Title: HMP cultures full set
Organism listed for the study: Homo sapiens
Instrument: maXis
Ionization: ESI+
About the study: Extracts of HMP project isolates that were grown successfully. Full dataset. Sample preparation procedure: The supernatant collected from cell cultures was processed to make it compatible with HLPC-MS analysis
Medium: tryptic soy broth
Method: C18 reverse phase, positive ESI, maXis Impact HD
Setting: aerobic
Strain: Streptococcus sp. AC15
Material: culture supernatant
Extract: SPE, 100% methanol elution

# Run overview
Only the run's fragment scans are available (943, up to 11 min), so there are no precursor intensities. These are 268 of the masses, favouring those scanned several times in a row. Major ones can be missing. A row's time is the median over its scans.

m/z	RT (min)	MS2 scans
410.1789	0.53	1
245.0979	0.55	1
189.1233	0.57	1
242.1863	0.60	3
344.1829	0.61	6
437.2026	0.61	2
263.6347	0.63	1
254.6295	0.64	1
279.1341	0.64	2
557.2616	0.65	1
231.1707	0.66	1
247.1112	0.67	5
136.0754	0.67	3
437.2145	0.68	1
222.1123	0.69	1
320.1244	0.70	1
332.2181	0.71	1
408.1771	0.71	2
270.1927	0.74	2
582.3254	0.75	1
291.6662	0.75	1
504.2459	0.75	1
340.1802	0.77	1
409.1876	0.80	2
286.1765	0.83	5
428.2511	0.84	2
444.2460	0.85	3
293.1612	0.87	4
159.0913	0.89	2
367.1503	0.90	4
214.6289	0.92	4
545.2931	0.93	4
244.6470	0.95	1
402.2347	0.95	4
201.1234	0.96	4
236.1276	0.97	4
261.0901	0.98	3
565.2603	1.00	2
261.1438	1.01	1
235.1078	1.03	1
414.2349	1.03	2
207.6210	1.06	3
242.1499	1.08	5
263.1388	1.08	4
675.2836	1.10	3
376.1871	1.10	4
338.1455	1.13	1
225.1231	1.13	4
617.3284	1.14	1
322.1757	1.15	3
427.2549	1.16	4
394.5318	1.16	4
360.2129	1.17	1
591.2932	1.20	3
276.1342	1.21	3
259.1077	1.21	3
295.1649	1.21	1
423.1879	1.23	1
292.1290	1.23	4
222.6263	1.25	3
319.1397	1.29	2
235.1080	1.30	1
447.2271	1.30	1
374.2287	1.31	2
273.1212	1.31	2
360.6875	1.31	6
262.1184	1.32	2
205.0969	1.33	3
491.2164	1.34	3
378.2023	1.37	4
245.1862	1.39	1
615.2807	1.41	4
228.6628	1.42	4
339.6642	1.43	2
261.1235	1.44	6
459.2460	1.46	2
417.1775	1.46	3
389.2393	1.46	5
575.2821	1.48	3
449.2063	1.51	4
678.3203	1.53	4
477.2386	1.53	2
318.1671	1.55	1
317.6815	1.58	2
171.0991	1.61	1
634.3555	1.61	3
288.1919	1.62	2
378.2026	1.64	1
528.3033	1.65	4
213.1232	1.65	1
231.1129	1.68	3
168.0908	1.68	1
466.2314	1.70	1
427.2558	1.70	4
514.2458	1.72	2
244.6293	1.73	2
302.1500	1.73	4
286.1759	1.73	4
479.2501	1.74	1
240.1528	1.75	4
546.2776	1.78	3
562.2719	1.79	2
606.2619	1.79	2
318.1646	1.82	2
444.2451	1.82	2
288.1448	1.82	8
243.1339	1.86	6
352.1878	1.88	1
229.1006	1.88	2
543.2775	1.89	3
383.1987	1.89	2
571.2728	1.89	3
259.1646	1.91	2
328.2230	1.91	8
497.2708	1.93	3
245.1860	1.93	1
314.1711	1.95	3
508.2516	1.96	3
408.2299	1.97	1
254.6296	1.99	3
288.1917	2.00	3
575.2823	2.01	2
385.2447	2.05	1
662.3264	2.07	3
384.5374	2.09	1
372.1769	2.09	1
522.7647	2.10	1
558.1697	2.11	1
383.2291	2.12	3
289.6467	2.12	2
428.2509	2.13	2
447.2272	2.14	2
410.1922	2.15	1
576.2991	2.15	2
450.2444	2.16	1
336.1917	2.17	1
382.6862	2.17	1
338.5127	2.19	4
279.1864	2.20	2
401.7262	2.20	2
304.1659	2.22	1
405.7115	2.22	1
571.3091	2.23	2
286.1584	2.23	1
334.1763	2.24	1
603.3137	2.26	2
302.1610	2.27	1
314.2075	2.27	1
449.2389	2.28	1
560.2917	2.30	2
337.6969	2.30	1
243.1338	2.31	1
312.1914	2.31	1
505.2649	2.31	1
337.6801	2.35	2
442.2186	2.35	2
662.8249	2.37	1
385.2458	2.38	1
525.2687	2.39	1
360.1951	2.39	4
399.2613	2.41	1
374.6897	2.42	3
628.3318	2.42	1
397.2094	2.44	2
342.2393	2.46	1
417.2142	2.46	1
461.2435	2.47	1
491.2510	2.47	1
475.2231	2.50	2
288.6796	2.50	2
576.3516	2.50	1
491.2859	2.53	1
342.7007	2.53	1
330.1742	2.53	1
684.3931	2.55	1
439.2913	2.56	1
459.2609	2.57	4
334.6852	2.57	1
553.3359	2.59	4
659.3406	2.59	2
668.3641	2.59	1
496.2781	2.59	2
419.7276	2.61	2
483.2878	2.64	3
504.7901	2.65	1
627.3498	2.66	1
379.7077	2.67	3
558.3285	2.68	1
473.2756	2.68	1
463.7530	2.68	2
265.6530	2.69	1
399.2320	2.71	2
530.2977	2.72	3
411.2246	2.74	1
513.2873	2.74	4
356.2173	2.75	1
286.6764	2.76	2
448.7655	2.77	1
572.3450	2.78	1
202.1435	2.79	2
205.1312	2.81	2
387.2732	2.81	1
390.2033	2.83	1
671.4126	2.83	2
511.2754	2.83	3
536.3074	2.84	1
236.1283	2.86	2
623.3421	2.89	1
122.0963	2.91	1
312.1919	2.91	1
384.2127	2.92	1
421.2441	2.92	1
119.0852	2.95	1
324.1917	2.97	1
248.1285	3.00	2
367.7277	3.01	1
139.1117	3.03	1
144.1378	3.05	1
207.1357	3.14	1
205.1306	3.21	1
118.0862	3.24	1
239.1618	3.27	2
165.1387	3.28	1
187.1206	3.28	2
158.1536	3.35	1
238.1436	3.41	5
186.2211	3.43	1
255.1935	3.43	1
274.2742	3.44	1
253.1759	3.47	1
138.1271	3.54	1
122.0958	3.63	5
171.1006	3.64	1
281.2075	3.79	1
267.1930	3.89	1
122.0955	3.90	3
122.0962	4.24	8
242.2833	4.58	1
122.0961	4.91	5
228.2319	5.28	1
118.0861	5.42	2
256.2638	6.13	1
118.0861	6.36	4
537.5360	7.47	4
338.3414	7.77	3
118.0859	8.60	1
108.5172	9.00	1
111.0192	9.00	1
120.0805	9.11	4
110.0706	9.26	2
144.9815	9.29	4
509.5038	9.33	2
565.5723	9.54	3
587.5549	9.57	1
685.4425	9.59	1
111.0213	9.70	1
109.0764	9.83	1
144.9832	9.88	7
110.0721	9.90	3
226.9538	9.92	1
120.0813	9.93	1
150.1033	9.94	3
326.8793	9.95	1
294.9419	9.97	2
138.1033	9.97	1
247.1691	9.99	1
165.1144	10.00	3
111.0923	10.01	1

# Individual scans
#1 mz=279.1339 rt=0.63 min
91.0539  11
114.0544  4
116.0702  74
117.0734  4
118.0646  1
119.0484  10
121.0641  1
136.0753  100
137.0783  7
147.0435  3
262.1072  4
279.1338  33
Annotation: tyrosyl-proline, C14H18N2O4, [M+H]+, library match (level 2). SMILES NC(Cc1ccc(O)cc1)C(=O)N1CCCC1C(=O)O. Compound class: Organic acids and derivatives / Carboxylic acids and derivatives.
Fragment ions: m/z 279.1338 precursor; m/z 262.1072 C14H16NO4+ (loss of NH3); m/z 147.0435 C9H7O2+; m/z 136.0753 C8H10NO+ tyrosine immonium; m/z 121.0641 C8H9O+; m/z 119.0484 C8H7O+; m/z 116.0702 C5H10NO2+; m/z 114.0544 C5H8NO2+; m/z 91.0539 C7H7+ benzyl/tropylium

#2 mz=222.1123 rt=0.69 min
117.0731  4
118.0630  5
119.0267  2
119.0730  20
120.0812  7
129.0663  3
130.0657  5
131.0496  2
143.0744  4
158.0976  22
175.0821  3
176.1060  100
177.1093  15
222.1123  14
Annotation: Tentatively 2-(2-oxopropylamino)-3-phenylpropanoic acid, CC(=O)CNC(Cc1ccccc1)C(=O)O (C12H15NO3, [M+H]+).
Fragment ions: m/z 222.1123 precursor; m/z 176.1060 C11H14NO+ (loss of CH2O2); m/z 130.0657 C9H8N+ (loss of C3H8O3); m/z 119.0730 C8H9N+•
Ranked candidates for C12H15NO3 [M+H]+: 2-(2-oxopropylamino)-3-phenylpropanoic acid, CC(=O)CNC(Cc1ccccc1)C(=O)O 0.52; something else 0.48

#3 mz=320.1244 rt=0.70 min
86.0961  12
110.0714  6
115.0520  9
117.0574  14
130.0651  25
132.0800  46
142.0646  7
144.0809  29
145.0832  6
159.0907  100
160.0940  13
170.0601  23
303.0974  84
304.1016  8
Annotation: [M+H]+ of C15H17N3O5; a weak lead is Tryptophyl-Aspartate, NC(Cc1c[nH]c2ccccc12)C(=O)NC(CC(=O)O)C(=O)O or something close to it. Class: Carboxylic acids and derivatives.
Fragment ions: m/z 303.0974 C15H15N2O5+ (loss of NH3); m/z 170.0601 C11H8NO+; m/z 159.0907 C10H11N2+; m/z 144.0809 C10H10N+; m/z 142.0646 C10H8N+; m/z 132.0800 C9H10N+; m/z 130.0651 C9H8N+; m/z 117.0574 C8H7N+•; m/z 110.0714 C5H8N3+; m/z 86.0961 C5H12N+

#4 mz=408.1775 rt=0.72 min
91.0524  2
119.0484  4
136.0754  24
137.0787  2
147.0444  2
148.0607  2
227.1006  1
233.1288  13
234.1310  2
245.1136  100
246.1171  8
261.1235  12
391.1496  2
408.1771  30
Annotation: [M+H]+ of C19H25N3O7; probably Tyr-Pro-Glu, NC(Cc1ccc(O)cc1)C(=O)N1CCCC1C(=O)NC(CCC(=O)O)C(=O)O or a near isomer. Class: Polypeptides.
Fragment ions: m/z 408.1771 precursor; m/z 261.1235 C14H17N2O3+; m/z 245.1136 C10H17N2O5+; m/z 233.1288 C13H17N2O2+; m/z 136.0754 C8H10NO+; m/z 119.0484 C8H7O+

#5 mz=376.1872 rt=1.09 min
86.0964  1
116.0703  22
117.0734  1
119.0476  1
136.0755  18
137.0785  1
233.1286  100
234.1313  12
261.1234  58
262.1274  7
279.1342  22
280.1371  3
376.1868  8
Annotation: [M+H]+ of C19H25N3O5; probably Pro-Tyr-Pro, O=C(NC(Cc1ccc(O)cc1)C(=O)N1CCCC1C(=O)O)C1CCCN1 or a near isomer.
Fragment ions: m/z 376.1868 precursor; m/z 279.1342 C14H19N2O4+ (loss of C5H7NO); m/z 261.1234 C14H17N2O3+; m/z 233.1286 C13H17N2O2+; m/z 136.0755 C8H10NO+; m/z 116.0703 C5H10NO2+

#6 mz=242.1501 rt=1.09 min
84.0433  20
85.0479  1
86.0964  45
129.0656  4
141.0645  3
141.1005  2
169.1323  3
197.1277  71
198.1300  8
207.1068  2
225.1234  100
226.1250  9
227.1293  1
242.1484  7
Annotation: [M+H]+ of C11H19N3O3; a weak lead is CC(C)CC1NC(=O)C(CCC(N)=O)NC1=O or something close to it. Class: Carboxylic acids and derivatives.
Fragment ions: m/z 242.1484 precursor; m/z 225.1234 C11H17N2O3+ (loss of NH3); m/z 197.1277 C10H17N2O2+ (loss of CH3NO); m/z 129.0656 C5H9N2O2+; m/z 86.0964 C5H12N+; m/z 84.0433 C4H6NO+

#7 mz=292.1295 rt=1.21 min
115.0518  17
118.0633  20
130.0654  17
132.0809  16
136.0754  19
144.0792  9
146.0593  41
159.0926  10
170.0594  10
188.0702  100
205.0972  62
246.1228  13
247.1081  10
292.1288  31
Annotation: [M+H]+ of C14H17N3O4; probably NC(CO)C(=O)NC(Cc1c[nH]c2ccccc12)C(=O)O or a near isomer. Class: Carboxylic acids and derivatives.
Fragment ions: m/z 292.1288 precursor; m/z 247.1081 C13H15N2O3+ (loss of CH3NO); m/z 246.1228 C13H16N3O2+ (loss of CH2O2); m/z 205.0972 C11H13N2O2+ (loss of C3H5NO2); m/z 188.0702 C11H10NO2+; m/z 170.0594 C11H8NO+; m/z 159.0926 C10H11N2+; m/z 146.0593 C9H8NO+; m/z 136.0754 C8H10NO+; m/z 132.0809 C9H10N+; m/z 130.0654 C9H8N+

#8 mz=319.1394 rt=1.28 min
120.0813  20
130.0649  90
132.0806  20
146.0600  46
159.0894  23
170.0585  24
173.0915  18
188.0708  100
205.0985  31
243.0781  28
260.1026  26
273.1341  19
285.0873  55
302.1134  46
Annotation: [M+H]+ of C15H18N4O4; probably Asn-Trp, NC(=O)CC(N)C(=O)NC(Cc1c[nH]c2ccccc12)C(=O)O or a near isomer. Class: Carboxylic acids and derivatives.
Fragment ions: m/z 302.1134 C15H16N3O4+ (loss of NH3); m/z 273.1341 C14H17N4O2+ (loss of CH2O2); m/z 260.1026 C13H14N3O3+ (loss of C2H5NO); m/z 188.0708 C11H10NO2+; m/z 173.0915 C7H13N2O3+; m/z 146.0600 C9H8NO+; m/z 132.0806 C9H10N+; m/z 130.0649 C9H8N+

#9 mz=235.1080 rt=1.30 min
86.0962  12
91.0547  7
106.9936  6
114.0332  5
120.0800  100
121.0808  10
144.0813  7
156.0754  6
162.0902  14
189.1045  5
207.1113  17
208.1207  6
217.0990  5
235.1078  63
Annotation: [M+H]+ of C12H14N2O3; probably CYCLO(-PHE-SER), O=C1NC(Cc2ccccc2)C(=O)NC1CO or a near isomer. Class: Carboxylic acids and derivatives.
Fragment ions: m/z 235.1078 precursor; m/z 207.1113 C11H15N2O2+ (loss of CO); m/z 162.0902 C10H12NO+ (loss of C2H3NO2); m/z 144.0813 C10H10N+ (loss of C2H5NO3); m/z 91.0547 C7H7+

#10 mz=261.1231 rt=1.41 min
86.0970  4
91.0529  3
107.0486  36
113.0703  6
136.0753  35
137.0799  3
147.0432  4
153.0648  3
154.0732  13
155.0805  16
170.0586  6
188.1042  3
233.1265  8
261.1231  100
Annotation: C14H16N2O3, [M+H]+: cyclo(tyrosyl-prolyl) or an isomer (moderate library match). O=C1C(Cc2ccc(O)cc2)N=C(O)C2CCCN12.
Fragment ions: m/z 261.1231 precursor; m/z 233.1265 C13H17N2O2+ (loss of CO); m/z 155.0805 C7H11N2O2+; m/z 154.0732 C7H10N2O2+•; m/z 153.0648 C7H9N2O2+; m/z 147.0432 C9H7O2+; m/z 136.0753 C8H10NO+; m/z 113.0703 C5H9N2O+; m/z 107.0486 C7H7O+; m/z 91.0529 C7H7+

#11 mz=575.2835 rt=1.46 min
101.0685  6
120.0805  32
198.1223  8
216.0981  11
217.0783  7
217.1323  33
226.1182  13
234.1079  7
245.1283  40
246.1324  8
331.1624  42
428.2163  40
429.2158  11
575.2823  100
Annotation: [M+H]+ of C27H38N6O8; probably NC(=O)CCC(NC(=O)C1CCCN1C(=O)C1CCCN1C(=O)C(N)Cc1ccccc1)C(=O)NC(CO)C(=O)O or a near isomer. Class: Polypeptides.
Fragment ions: m/z 575.2823 precursor; m/z 245.1283 C14H17N2O2+; m/z 234.1079 C8H16N3O5+; m/z 226.1182 C10H16N3O3+; m/z 217.1323 C13H17N2O+; m/z 216.0981 C8H14N3O4+; m/z 198.1223 C9H16N3O2+

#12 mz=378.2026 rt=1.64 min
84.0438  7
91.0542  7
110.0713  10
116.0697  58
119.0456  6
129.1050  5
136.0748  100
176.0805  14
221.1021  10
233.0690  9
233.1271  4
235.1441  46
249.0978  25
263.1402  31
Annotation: [M+H]+ of C19H27N3O5; a weak lead is Tyr-Val-Pro, CC(C)C(NC(=O)C(N)Cc1ccc(O)cc1)C(=O)N1CCCC1C(=O)O or something close to it. Class: Carboxylic acids and derivatives.
Fragment ions: m/z 263.1402 C14H19N2O3+; m/z 249.0978 C13H15NO4+•; m/z 235.1441 C13H19N2O2+; m/z 233.1271 C13H17N2O2+; m/z 176.0805 C9H10N3O+; m/z 136.0748 C8H10NO+; m/z 119.0456 C3H7N2O3+; m/z 116.0697 C5H10NO2+; m/z 110.0713 C5H8N3+; m/z 91.0542 C7H7+; m/z 84.0438 C4H6NO+

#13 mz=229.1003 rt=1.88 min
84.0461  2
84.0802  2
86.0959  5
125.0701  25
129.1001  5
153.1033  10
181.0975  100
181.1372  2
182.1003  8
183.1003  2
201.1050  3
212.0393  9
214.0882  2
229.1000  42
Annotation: [M+H]+ of C10H16N2O2S; a weak lead is cyclo(methionylpropyl), CSCCC1NC(=O)C2CCCN2C1=O or something close to it.
Fragment ions: m/z 229.1000 precursor; m/z 181.0975 C9H13N2O2+ (loss of CH4S); m/z 125.0701 C6H9N2O+; m/z 86.0959 C5H12N+

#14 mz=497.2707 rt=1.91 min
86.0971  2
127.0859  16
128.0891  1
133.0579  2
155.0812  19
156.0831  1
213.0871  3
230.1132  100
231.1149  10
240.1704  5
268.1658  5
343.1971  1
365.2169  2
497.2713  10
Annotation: [M+H]+ of C22H36N6O7; a weak lead is CCC(C)C(NC(=O)C1CCCN1C(=O)CN)C(=O)N1CCCC1C(=O)NC(CC(N)=O)C(=O)O or something close to it. Class: Polypeptides.
Fragment ions: m/z 497.2713 precursor; m/z 268.1658 C13H22N3O3+; m/z 240.1704 C12H22N3O2+; m/z 230.1132 C9H16N3O4+; m/z 155.0812 C7H11N2O2+; m/z 127.0859 C6H11N2O+

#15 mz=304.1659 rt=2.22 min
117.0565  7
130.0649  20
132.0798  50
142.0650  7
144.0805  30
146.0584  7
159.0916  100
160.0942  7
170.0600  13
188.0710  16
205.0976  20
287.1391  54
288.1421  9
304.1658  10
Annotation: [M+H]+ of C16H21N3O3; a weak lead is tryptophylvaline, CC(C)C(NC(=O)C(N)Cc1c[nH]c2ccccc12)C(=O)O or something close to it. Class: Carboxylic acids and derivatives.
Fragment ions: m/z 304.1658 precursor; m/z 287.1391 C16H19N2O3+ (loss of NH3); m/z 205.0976 C11H13N2O2+ (loss of C5H9NO); m/z 188.0710 C11H10NO2+; m/z 170.0600 C11H8NO+; m/z 159.0916 C10H11N2+; m/z 144.0805 C10H10N+; m/z 142.0650 C10H8N+; m/z 132.0798 C9H10N+; m/z 130.0649 C9H8N+

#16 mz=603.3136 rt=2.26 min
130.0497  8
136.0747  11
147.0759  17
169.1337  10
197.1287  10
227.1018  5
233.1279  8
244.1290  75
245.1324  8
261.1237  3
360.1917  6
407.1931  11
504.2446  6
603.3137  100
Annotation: [M+H]+ of C29H42N6O8; probably CC(C)C(N)C(=O)N1CCCC1C(=O)NC(Cc1ccc(O)cc1)C(=O)N1CCCC1C(=O)NC(CCC(N)=O)C(=O)O or a near isomer.
Fragment ions: m/z 603.3137 precursor; m/z 504.2446 C24H34N5O7+ (loss of C5H9NO); m/z 360.1917 C19H26N3O4+; m/z 244.1290 C10H18N3O4+; m/z 233.1279 C13H17N2O2+; m/z 197.1287 C10H17N2O2+; m/z 169.1337 C9H17N2O+; m/z 147.0759 C5H11N2O3+; m/z 136.0747 C8H10NO+; m/z 130.0497 C5H8NO3+

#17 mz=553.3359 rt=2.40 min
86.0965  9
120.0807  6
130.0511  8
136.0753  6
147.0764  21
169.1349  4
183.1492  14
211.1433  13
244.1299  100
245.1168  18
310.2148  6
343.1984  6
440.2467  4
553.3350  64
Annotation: [M+H]+ of C26H44N6O7; a weak lead is CC(C)CC(N)C(=O)N1CCCC1C(=O)NC(C(=O)N1CCCC1C(=O)NC(CCC(N)=O)C(=O)O)C(C)C or something close to it.
Fragment ions: m/z 553.3350 precursor; m/z 440.2467 C20H34N5O6+; m/z 310.2148 C21H28NO+; m/z 245.1168 C15H17O3+; m/z 211.1433 C11H19N2O2+; m/z 183.1492 C10H19N2O+; m/z 147.0764 C5H11N2O3+; m/z 136.0753 C8H10NO+; m/z 86.0965 C5H12N+

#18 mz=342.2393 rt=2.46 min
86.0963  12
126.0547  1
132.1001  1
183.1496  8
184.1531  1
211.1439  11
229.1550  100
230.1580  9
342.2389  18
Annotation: Putatively diprotin A (C17H31N3O4, [M+H]+): CCC(C)C(N)C(=O)N1CCCC1C(=O)NC(C(=O)O)C(C)CC A positional isomer or stereoisomer could give the same spectrum.
Fragment ions: m/z 342.2389 precursor; m/z 229.1550 C11H21N2O3+; m/z 211.1439 C11H19N2O2+; m/z 183.1496 C10H19N2O+; m/z 126.0547 C6H8NO2+; m/z 86.0963 C5H12N+

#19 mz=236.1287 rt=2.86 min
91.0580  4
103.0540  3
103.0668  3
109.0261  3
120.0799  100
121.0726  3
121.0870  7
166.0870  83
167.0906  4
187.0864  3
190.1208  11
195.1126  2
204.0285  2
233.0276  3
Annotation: C13H17NO3, seen as [M+H]+. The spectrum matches Phe-C4:0, CCCC(=O)NC(Cc1ccccc1)C(=O)O (MSI level 2).
Fragment ions: m/z 166.0870 C9H12NO2+ (loss of C4H6O); m/z 103.0540 C8H7+

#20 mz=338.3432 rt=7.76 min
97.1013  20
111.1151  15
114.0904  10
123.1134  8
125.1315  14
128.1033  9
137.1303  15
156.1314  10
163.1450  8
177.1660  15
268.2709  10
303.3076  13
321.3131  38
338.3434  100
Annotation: Likely the lipid FA 22:1 amide (C22H43NO, [M+H]+).

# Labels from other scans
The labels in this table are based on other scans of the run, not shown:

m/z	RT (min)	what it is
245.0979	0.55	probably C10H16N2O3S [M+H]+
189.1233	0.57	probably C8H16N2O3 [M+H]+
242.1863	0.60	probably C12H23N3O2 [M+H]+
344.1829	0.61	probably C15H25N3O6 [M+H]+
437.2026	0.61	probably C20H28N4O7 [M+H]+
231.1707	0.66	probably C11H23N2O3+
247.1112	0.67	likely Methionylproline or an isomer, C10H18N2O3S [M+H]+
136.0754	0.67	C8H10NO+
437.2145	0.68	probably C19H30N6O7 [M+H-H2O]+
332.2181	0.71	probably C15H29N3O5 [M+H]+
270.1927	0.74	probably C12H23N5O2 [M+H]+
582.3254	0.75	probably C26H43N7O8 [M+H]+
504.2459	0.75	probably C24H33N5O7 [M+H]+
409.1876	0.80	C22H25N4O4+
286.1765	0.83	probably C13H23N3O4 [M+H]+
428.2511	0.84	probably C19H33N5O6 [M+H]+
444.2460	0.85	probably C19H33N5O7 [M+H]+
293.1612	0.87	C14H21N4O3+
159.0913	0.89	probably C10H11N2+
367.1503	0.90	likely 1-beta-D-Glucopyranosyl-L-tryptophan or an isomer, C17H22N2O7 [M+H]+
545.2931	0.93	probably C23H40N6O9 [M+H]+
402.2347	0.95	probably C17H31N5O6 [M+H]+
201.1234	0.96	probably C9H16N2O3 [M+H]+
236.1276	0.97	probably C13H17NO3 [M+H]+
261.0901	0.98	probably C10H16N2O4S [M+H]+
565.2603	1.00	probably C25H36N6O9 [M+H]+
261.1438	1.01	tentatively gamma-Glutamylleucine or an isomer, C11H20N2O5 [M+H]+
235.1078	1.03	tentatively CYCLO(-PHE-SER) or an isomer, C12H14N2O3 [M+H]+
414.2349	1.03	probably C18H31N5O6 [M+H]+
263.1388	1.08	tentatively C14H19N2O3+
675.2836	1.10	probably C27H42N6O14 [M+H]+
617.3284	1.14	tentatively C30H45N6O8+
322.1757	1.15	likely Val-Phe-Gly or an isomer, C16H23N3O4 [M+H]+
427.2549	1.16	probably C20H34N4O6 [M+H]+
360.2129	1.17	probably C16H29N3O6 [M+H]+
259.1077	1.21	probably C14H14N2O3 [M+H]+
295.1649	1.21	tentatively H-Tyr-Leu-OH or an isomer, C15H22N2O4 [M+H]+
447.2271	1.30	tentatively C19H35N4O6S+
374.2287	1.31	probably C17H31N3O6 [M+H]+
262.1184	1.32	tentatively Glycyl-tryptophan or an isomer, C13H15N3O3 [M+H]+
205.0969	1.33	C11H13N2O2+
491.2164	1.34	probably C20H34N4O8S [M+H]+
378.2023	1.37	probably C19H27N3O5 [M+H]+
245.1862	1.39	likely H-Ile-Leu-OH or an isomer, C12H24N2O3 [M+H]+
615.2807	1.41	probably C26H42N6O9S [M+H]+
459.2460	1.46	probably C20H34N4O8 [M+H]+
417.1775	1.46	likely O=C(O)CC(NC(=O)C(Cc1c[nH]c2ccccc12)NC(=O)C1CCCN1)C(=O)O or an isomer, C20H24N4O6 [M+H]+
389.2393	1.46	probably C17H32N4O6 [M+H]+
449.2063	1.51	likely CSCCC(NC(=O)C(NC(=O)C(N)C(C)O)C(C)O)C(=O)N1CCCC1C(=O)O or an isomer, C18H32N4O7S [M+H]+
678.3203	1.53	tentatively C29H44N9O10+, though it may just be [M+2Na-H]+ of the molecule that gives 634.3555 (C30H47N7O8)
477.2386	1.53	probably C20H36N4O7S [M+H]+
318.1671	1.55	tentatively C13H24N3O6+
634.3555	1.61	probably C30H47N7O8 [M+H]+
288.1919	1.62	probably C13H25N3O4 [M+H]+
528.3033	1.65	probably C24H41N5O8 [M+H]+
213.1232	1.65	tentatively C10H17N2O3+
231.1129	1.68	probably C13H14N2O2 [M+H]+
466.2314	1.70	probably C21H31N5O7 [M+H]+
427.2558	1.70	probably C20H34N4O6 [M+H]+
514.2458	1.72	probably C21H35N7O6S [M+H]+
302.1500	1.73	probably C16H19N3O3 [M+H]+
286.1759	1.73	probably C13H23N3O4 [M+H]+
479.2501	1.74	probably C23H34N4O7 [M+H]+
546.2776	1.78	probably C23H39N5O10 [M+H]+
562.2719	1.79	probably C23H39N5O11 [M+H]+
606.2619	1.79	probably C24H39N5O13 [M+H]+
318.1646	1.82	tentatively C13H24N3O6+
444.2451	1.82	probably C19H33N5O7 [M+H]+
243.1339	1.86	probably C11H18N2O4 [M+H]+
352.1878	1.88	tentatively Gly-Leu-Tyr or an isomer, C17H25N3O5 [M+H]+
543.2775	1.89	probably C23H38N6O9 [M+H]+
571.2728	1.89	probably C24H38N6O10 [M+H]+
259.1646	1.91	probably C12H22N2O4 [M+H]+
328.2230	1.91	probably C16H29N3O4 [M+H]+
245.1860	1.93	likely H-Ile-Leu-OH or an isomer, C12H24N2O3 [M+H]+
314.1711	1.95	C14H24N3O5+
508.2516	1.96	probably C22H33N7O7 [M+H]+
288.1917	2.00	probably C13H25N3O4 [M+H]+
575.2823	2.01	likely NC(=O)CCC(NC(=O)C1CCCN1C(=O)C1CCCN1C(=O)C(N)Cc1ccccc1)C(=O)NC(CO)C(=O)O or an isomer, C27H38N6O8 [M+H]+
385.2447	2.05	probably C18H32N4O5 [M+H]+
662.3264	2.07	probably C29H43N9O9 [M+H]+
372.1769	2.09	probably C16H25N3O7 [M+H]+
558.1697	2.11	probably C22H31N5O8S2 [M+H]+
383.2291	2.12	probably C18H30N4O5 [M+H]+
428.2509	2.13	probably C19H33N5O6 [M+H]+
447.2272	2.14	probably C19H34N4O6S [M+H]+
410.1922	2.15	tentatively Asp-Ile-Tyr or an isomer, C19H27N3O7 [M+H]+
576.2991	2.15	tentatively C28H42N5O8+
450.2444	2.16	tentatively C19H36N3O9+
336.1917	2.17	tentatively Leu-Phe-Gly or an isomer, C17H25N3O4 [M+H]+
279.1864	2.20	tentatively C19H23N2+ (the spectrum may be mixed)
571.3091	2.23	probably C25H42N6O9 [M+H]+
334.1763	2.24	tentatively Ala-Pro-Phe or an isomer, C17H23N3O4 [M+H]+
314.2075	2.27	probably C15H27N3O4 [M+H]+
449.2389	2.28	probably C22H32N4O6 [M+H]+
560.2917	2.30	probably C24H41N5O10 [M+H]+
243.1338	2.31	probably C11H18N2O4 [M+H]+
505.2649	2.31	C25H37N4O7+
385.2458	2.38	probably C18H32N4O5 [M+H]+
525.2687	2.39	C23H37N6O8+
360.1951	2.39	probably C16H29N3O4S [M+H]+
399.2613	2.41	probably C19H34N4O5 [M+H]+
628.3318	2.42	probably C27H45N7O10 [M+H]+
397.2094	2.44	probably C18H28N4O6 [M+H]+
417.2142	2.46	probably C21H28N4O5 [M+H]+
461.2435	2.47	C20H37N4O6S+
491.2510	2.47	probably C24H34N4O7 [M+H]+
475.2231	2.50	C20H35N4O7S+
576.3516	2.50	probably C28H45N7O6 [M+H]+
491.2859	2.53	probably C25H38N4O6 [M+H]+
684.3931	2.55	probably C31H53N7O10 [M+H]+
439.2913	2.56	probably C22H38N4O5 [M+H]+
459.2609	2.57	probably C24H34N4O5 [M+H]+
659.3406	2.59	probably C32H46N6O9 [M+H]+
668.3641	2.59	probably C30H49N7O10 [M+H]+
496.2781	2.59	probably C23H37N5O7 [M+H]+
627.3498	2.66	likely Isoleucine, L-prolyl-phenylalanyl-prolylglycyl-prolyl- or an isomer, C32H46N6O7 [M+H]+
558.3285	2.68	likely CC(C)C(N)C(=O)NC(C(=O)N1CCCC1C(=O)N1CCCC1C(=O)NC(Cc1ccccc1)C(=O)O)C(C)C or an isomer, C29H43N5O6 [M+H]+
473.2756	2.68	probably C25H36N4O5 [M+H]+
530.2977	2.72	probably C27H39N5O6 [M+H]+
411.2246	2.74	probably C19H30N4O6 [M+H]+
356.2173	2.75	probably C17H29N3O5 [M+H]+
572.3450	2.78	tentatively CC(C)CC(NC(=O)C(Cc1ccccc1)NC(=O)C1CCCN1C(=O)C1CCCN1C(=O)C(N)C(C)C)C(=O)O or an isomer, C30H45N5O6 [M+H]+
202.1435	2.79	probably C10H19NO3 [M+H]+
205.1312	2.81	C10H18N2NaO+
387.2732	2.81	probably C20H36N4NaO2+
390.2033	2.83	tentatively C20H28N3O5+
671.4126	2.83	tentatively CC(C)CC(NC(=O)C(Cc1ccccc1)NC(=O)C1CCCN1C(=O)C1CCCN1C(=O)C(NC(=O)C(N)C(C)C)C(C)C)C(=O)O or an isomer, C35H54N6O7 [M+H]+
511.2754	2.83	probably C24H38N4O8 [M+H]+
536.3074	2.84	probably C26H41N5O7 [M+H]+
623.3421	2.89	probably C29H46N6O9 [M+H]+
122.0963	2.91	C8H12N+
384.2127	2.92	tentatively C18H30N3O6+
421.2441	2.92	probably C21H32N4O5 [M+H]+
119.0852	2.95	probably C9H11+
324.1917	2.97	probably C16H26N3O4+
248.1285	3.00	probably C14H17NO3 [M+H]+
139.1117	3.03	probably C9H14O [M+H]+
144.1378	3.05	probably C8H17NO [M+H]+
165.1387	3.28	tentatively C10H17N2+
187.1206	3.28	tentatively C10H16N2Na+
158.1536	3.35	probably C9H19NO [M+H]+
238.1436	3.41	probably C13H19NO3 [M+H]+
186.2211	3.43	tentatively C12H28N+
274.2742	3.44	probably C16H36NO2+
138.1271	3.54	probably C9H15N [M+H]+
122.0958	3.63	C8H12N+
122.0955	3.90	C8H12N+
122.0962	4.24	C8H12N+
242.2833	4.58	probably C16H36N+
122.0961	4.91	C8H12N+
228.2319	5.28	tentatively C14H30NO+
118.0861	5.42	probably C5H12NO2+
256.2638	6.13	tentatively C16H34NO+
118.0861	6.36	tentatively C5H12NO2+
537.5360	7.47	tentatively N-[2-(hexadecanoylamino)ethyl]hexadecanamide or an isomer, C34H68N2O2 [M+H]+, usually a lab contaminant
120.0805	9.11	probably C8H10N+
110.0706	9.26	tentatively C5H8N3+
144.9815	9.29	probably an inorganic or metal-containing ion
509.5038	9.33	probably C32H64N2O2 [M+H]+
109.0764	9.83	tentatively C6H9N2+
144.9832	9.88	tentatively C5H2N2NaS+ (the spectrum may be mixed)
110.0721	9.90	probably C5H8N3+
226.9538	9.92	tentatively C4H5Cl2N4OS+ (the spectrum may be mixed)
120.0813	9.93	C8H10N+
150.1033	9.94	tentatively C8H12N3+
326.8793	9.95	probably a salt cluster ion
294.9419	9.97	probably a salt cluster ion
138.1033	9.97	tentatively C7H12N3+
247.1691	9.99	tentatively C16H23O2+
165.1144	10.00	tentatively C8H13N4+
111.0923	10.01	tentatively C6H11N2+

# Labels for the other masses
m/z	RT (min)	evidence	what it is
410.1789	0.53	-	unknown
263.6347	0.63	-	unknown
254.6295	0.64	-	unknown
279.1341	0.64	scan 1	putatively tyrosyl-proline, C14H18N2O4 [M+H]+
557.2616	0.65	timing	probably [2M+H]+ of the molecule that gives 279.1341 (putatively tyrosyl-proline)
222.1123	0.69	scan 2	tentatively 2-(2-oxopropylamino)-3-phenylpropanoic acid, C12H15NO3 [M+H]+
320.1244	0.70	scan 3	tentatively Tryptophyl-Aspartate or an isomer, C15H17N3O5 [M+H]+
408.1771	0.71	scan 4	likely Tyr-Pro-Glu or an isomer, C19H25N3O7 [M+H]+
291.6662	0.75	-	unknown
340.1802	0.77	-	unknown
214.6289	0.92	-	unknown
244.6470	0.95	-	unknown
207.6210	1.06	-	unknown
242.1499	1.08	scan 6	tentatively CC(C)CC1NC(=O)C(CCC(N)=O)NC1=O or an isomer, C11H19N3O3 [M+H]+
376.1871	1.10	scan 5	likely Pro-Tyr-Pro or an isomer, C19H25N3O5 [M+H]+
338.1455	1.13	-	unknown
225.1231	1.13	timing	probably [M+H-NH3]+ of the molecule that gives 242.1499 (tentatively CC(C)CC1NC(=O)C(CCC(N)=O)NC1=O or an isomer)
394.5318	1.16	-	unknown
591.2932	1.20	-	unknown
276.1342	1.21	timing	probably [M+NH4]+ of the molecule that gives 259.1077 (C14H14N2O3)
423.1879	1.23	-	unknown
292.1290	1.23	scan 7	likely NC(CO)C(=O)NC(Cc1c[nH]c2ccccc12)C(=O)O or an isomer, C14H17N3O4 [M+H]+
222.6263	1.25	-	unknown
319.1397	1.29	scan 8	likely Asn-Trp or an isomer, C15H18N4O4 [M+H]+
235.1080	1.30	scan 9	likely CYCLO(-PHE-SER) or an isomer, C12H14N2O3 [M+H]+
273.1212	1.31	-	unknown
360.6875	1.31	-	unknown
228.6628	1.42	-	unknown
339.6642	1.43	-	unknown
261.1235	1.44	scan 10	tentatively cyclo(tyrosyl-prolyl) or an isomer, C14H16N2O3 [M+H]+
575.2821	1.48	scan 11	likely NC(=O)CCC(NC(=O)C1CCCN1C(=O)C1CCCN1C(=O)C(N)Cc1ccccc1)C(=O)NC(CO)C(=O)O or an isomer, C27H38N6O8 [M+H]+
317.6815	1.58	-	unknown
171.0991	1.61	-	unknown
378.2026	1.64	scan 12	tentatively Tyr-Val-Pro or an isomer, C19H27N3O5 [M+H]+
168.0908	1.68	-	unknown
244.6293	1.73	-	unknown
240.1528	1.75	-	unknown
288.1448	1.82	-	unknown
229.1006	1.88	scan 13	tentatively cyclo(methionylpropyl) or an isomer, C10H16N2O2S [M+H]+
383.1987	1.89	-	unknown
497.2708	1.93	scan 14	tentatively CCC(C)C(NC(=O)C1CCCN1C(=O)CN)C(=O)N1CCCC1C(=O)NC(CC(N)=O)C(=O)O or an isomer, C22H36N6O7 [M+H]+
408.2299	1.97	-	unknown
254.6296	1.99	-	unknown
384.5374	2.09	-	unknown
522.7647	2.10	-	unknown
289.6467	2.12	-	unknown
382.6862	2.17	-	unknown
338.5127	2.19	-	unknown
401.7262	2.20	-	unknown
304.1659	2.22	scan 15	tentatively tryptophylvaline or an isomer, C16H21N3O3 [M+H]+
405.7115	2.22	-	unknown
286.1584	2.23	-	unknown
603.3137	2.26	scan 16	likely CC(C)C(N)C(=O)N1CCCC1C(=O)NC(Cc1ccc(O)cc1)C(=O)N1CCCC1C(=O)NC(CCC(N)=O)C(=O)O or an isomer, C29H42N6O8 [M+H]+
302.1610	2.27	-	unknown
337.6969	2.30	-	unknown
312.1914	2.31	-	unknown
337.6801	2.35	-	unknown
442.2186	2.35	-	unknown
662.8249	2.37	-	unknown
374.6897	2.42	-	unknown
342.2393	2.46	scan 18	putatively diprotin A or an isomer, C17H31N3O4 [M+H]+
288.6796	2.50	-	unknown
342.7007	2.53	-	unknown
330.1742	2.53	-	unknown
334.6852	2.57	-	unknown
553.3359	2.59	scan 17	tentatively CC(C)CC(N)C(=O)N1CCCC1C(=O)NC(C(=O)N1CCCC1C(=O)NC(CCC(N)=O)C(=O)O)C(C)C or an isomer, C26H44N6O7 [M+H]+
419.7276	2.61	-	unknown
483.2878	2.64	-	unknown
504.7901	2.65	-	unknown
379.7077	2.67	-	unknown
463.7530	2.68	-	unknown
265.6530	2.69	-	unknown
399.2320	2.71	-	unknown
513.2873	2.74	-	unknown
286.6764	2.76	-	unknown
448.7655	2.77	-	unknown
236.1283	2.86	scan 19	putatively Phe-C4:0, C13H17NO3 [M+H]+
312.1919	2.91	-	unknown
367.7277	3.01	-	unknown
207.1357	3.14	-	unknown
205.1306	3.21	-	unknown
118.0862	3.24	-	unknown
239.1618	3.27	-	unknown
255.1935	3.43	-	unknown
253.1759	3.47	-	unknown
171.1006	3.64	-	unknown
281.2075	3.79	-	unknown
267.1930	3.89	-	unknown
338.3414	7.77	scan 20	likely FA 22:1 amide, C22H43NO [M+H]+, usually a lab contaminant
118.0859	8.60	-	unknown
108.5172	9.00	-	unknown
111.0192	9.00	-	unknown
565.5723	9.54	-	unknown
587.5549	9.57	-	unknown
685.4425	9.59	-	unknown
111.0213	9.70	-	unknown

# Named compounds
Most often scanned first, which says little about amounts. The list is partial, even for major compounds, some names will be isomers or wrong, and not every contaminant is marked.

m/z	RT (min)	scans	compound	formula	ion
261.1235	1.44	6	tentatively cyclo(tyrosyl-prolyl) or an isomer	C14H16N2O3	[M+H]+
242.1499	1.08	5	tentatively CC(C)CC1NC(=O)C(CCC(N)=O)NC1=O or an isomer	C11H19N3O3	[M+H]+
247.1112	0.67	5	likely Methionylproline or an isomer	C10H18N2O3S	[M+H]+
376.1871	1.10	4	likely Pro-Tyr-Pro or an isomer	C19H25N3O5	[M+H]+
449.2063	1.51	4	likely CSCCC(NC(=O)C(NC(=O)C(N)C(C)O)C(C)O)C(=O)N1CCCC1C(=O)O or an isomer	C18H32N4O7S	[M+H]+
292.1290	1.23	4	likely NC(CO)C(=O)NC(Cc1c[nH]c2ccccc12)C(=O)O or an isomer	C14H17N3O4	[M+H]+
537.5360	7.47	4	tentatively N-[2-(hexadecanoylamino)ethyl]hexadecanamide or an isomer, usually a lab contaminant	C34H68N2O2	[M+H]+
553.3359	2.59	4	tentatively CC(C)CC(N)C(=O)N1CCCC1C(=O)NC(C(=O)N1CCCC1C(=O)NC(CCC(N)=O)C(=O)O)C(C)C or an isomer	C26H44N6O7	[M+H]+
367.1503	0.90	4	likely 1-beta-D-Glucopyranosyl-L-tryptophan or an isomer	C17H22N2O7	[M+H]+
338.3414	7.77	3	likely FA 22:1 amide, usually a lab contaminant	C22H43NO	[M+H]+
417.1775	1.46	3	likely O=C(O)CC(NC(=O)C(Cc1c[nH]c2ccccc12)NC(=O)C1CCCN1)C(=O)O or an isomer	C20H24N4O6	[M+H]+
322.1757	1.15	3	likely Val-Phe-Gly or an isomer	C16H23N3O4	[M+H]+
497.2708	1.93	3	tentatively CCC(C)C(NC(=O)C1CCCN1C(=O)CN)C(=O)N1CCCC1C(=O)NC(CC(N)=O)C(=O)O or an isomer	C22H36N6O7	[M+H]+
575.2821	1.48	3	likely NC(=O)CCC(NC(=O)C1CCCN1C(=O)C1CCCN1C(=O)C(N)Cc1ccccc1)C(=O)NC(CO)C(=O)O or an isomer	C27H38N6O8	[M+H]+
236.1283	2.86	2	putatively Phe-C4:0	C13H17NO3	[M+H]+
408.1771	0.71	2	likely Tyr-Pro-Glu or an isomer	C19H25N3O7	[M+H]+
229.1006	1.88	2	tentatively cyclo(methionylpropyl) or an isomer	C10H16N2O2S	[M+H]+
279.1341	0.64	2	putatively tyrosyl-proline	C14H18N2O4	[M+H]+
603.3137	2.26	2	likely CC(C)C(N)C(=O)N1CCCC1C(=O)NC(Cc1ccc(O)cc1)C(=O)N1CCCC1C(=O)NC(CCC(N)=O)C(=O)O or an isomer	C29H42N6O8	[M+H]+
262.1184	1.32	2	tentatively Glycyl-tryptophan or an isomer	C13H15N3O3	[M+H]+
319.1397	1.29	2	likely Asn-Trp or an isomer	C15H18N4O4	[M+H]+
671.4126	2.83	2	tentatively CC(C)CC(NC(=O)C(Cc1ccccc1)NC(=O)C1CCCN1C(=O)C1CCCN1C(=O)C(NC(=O)C(N)C(C)C)C(C)C)C(=O)O or an isomer	C35H54N6O7	[M+H]+
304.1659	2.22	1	tentatively tryptophylvaline or an isomer	C16H21N3O3	[M+H]+
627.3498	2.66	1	likely Isoleucine, L-prolyl-phenylalanyl-prolylglycyl-prolyl- or an isomer	C32H46N6O7	[M+H]+
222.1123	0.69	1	tentatively 2-(2-oxopropylamino)-3-phenylpropanoic acid	C12H15NO3	[M+H]+
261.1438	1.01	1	tentatively gamma-Glutamylleucine or an isomer	C11H20N2O5	[M+H]+
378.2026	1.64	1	tentatively Tyr-Val-Pro or an isomer	C19H27N3O5	[M+H]+
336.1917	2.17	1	tentatively Leu-Phe-Gly or an isomer	C17H25N3O4	[M+H]+
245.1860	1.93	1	likely H-Ile-Leu-OH or an isomer	C12H24N2O3	[M+H]+
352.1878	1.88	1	tentatively Gly-Leu-Tyr or an isomer	C17H25N3O5	[M+H]+
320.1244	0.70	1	tentatively Tryptophyl-Aspartate or an isomer	C15H17N3O5	[M+H]+
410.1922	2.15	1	tentatively Asp-Ile-Tyr or an isomer	C19H27N3O7	[M+H]+
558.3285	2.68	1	likely CC(C)C(N)C(=O)NC(C(=O)N1CCCC1C(=O)N1CCCC1C(=O)NC(Cc1ccccc1)C(=O)O)C(C)C or an isomer	C29H43N5O6	[M+H]+
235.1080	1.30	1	likely CYCLO(-PHE-SER) or an isomer	C12H14N2O3	[M+H]+
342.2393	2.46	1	putatively diprotin A or an isomer	C17H31N3O4	[M+H]+
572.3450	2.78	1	tentatively CC(C)CC(NC(=O)C(Cc1ccccc1)NC(=O)C1CCCN1C(=O)C1CCCN1C(=O)C(N)C(C)C)C(=O)O or an isomer	C30H45N5O6	[M+H]+
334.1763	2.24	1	tentatively Ala-Pro-Phe or an isomer	C17H23N3O4	[M+H]+
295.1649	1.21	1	tentatively H-Tyr-Leu-OH or an isomer	C15H22N2O4	[M+H]+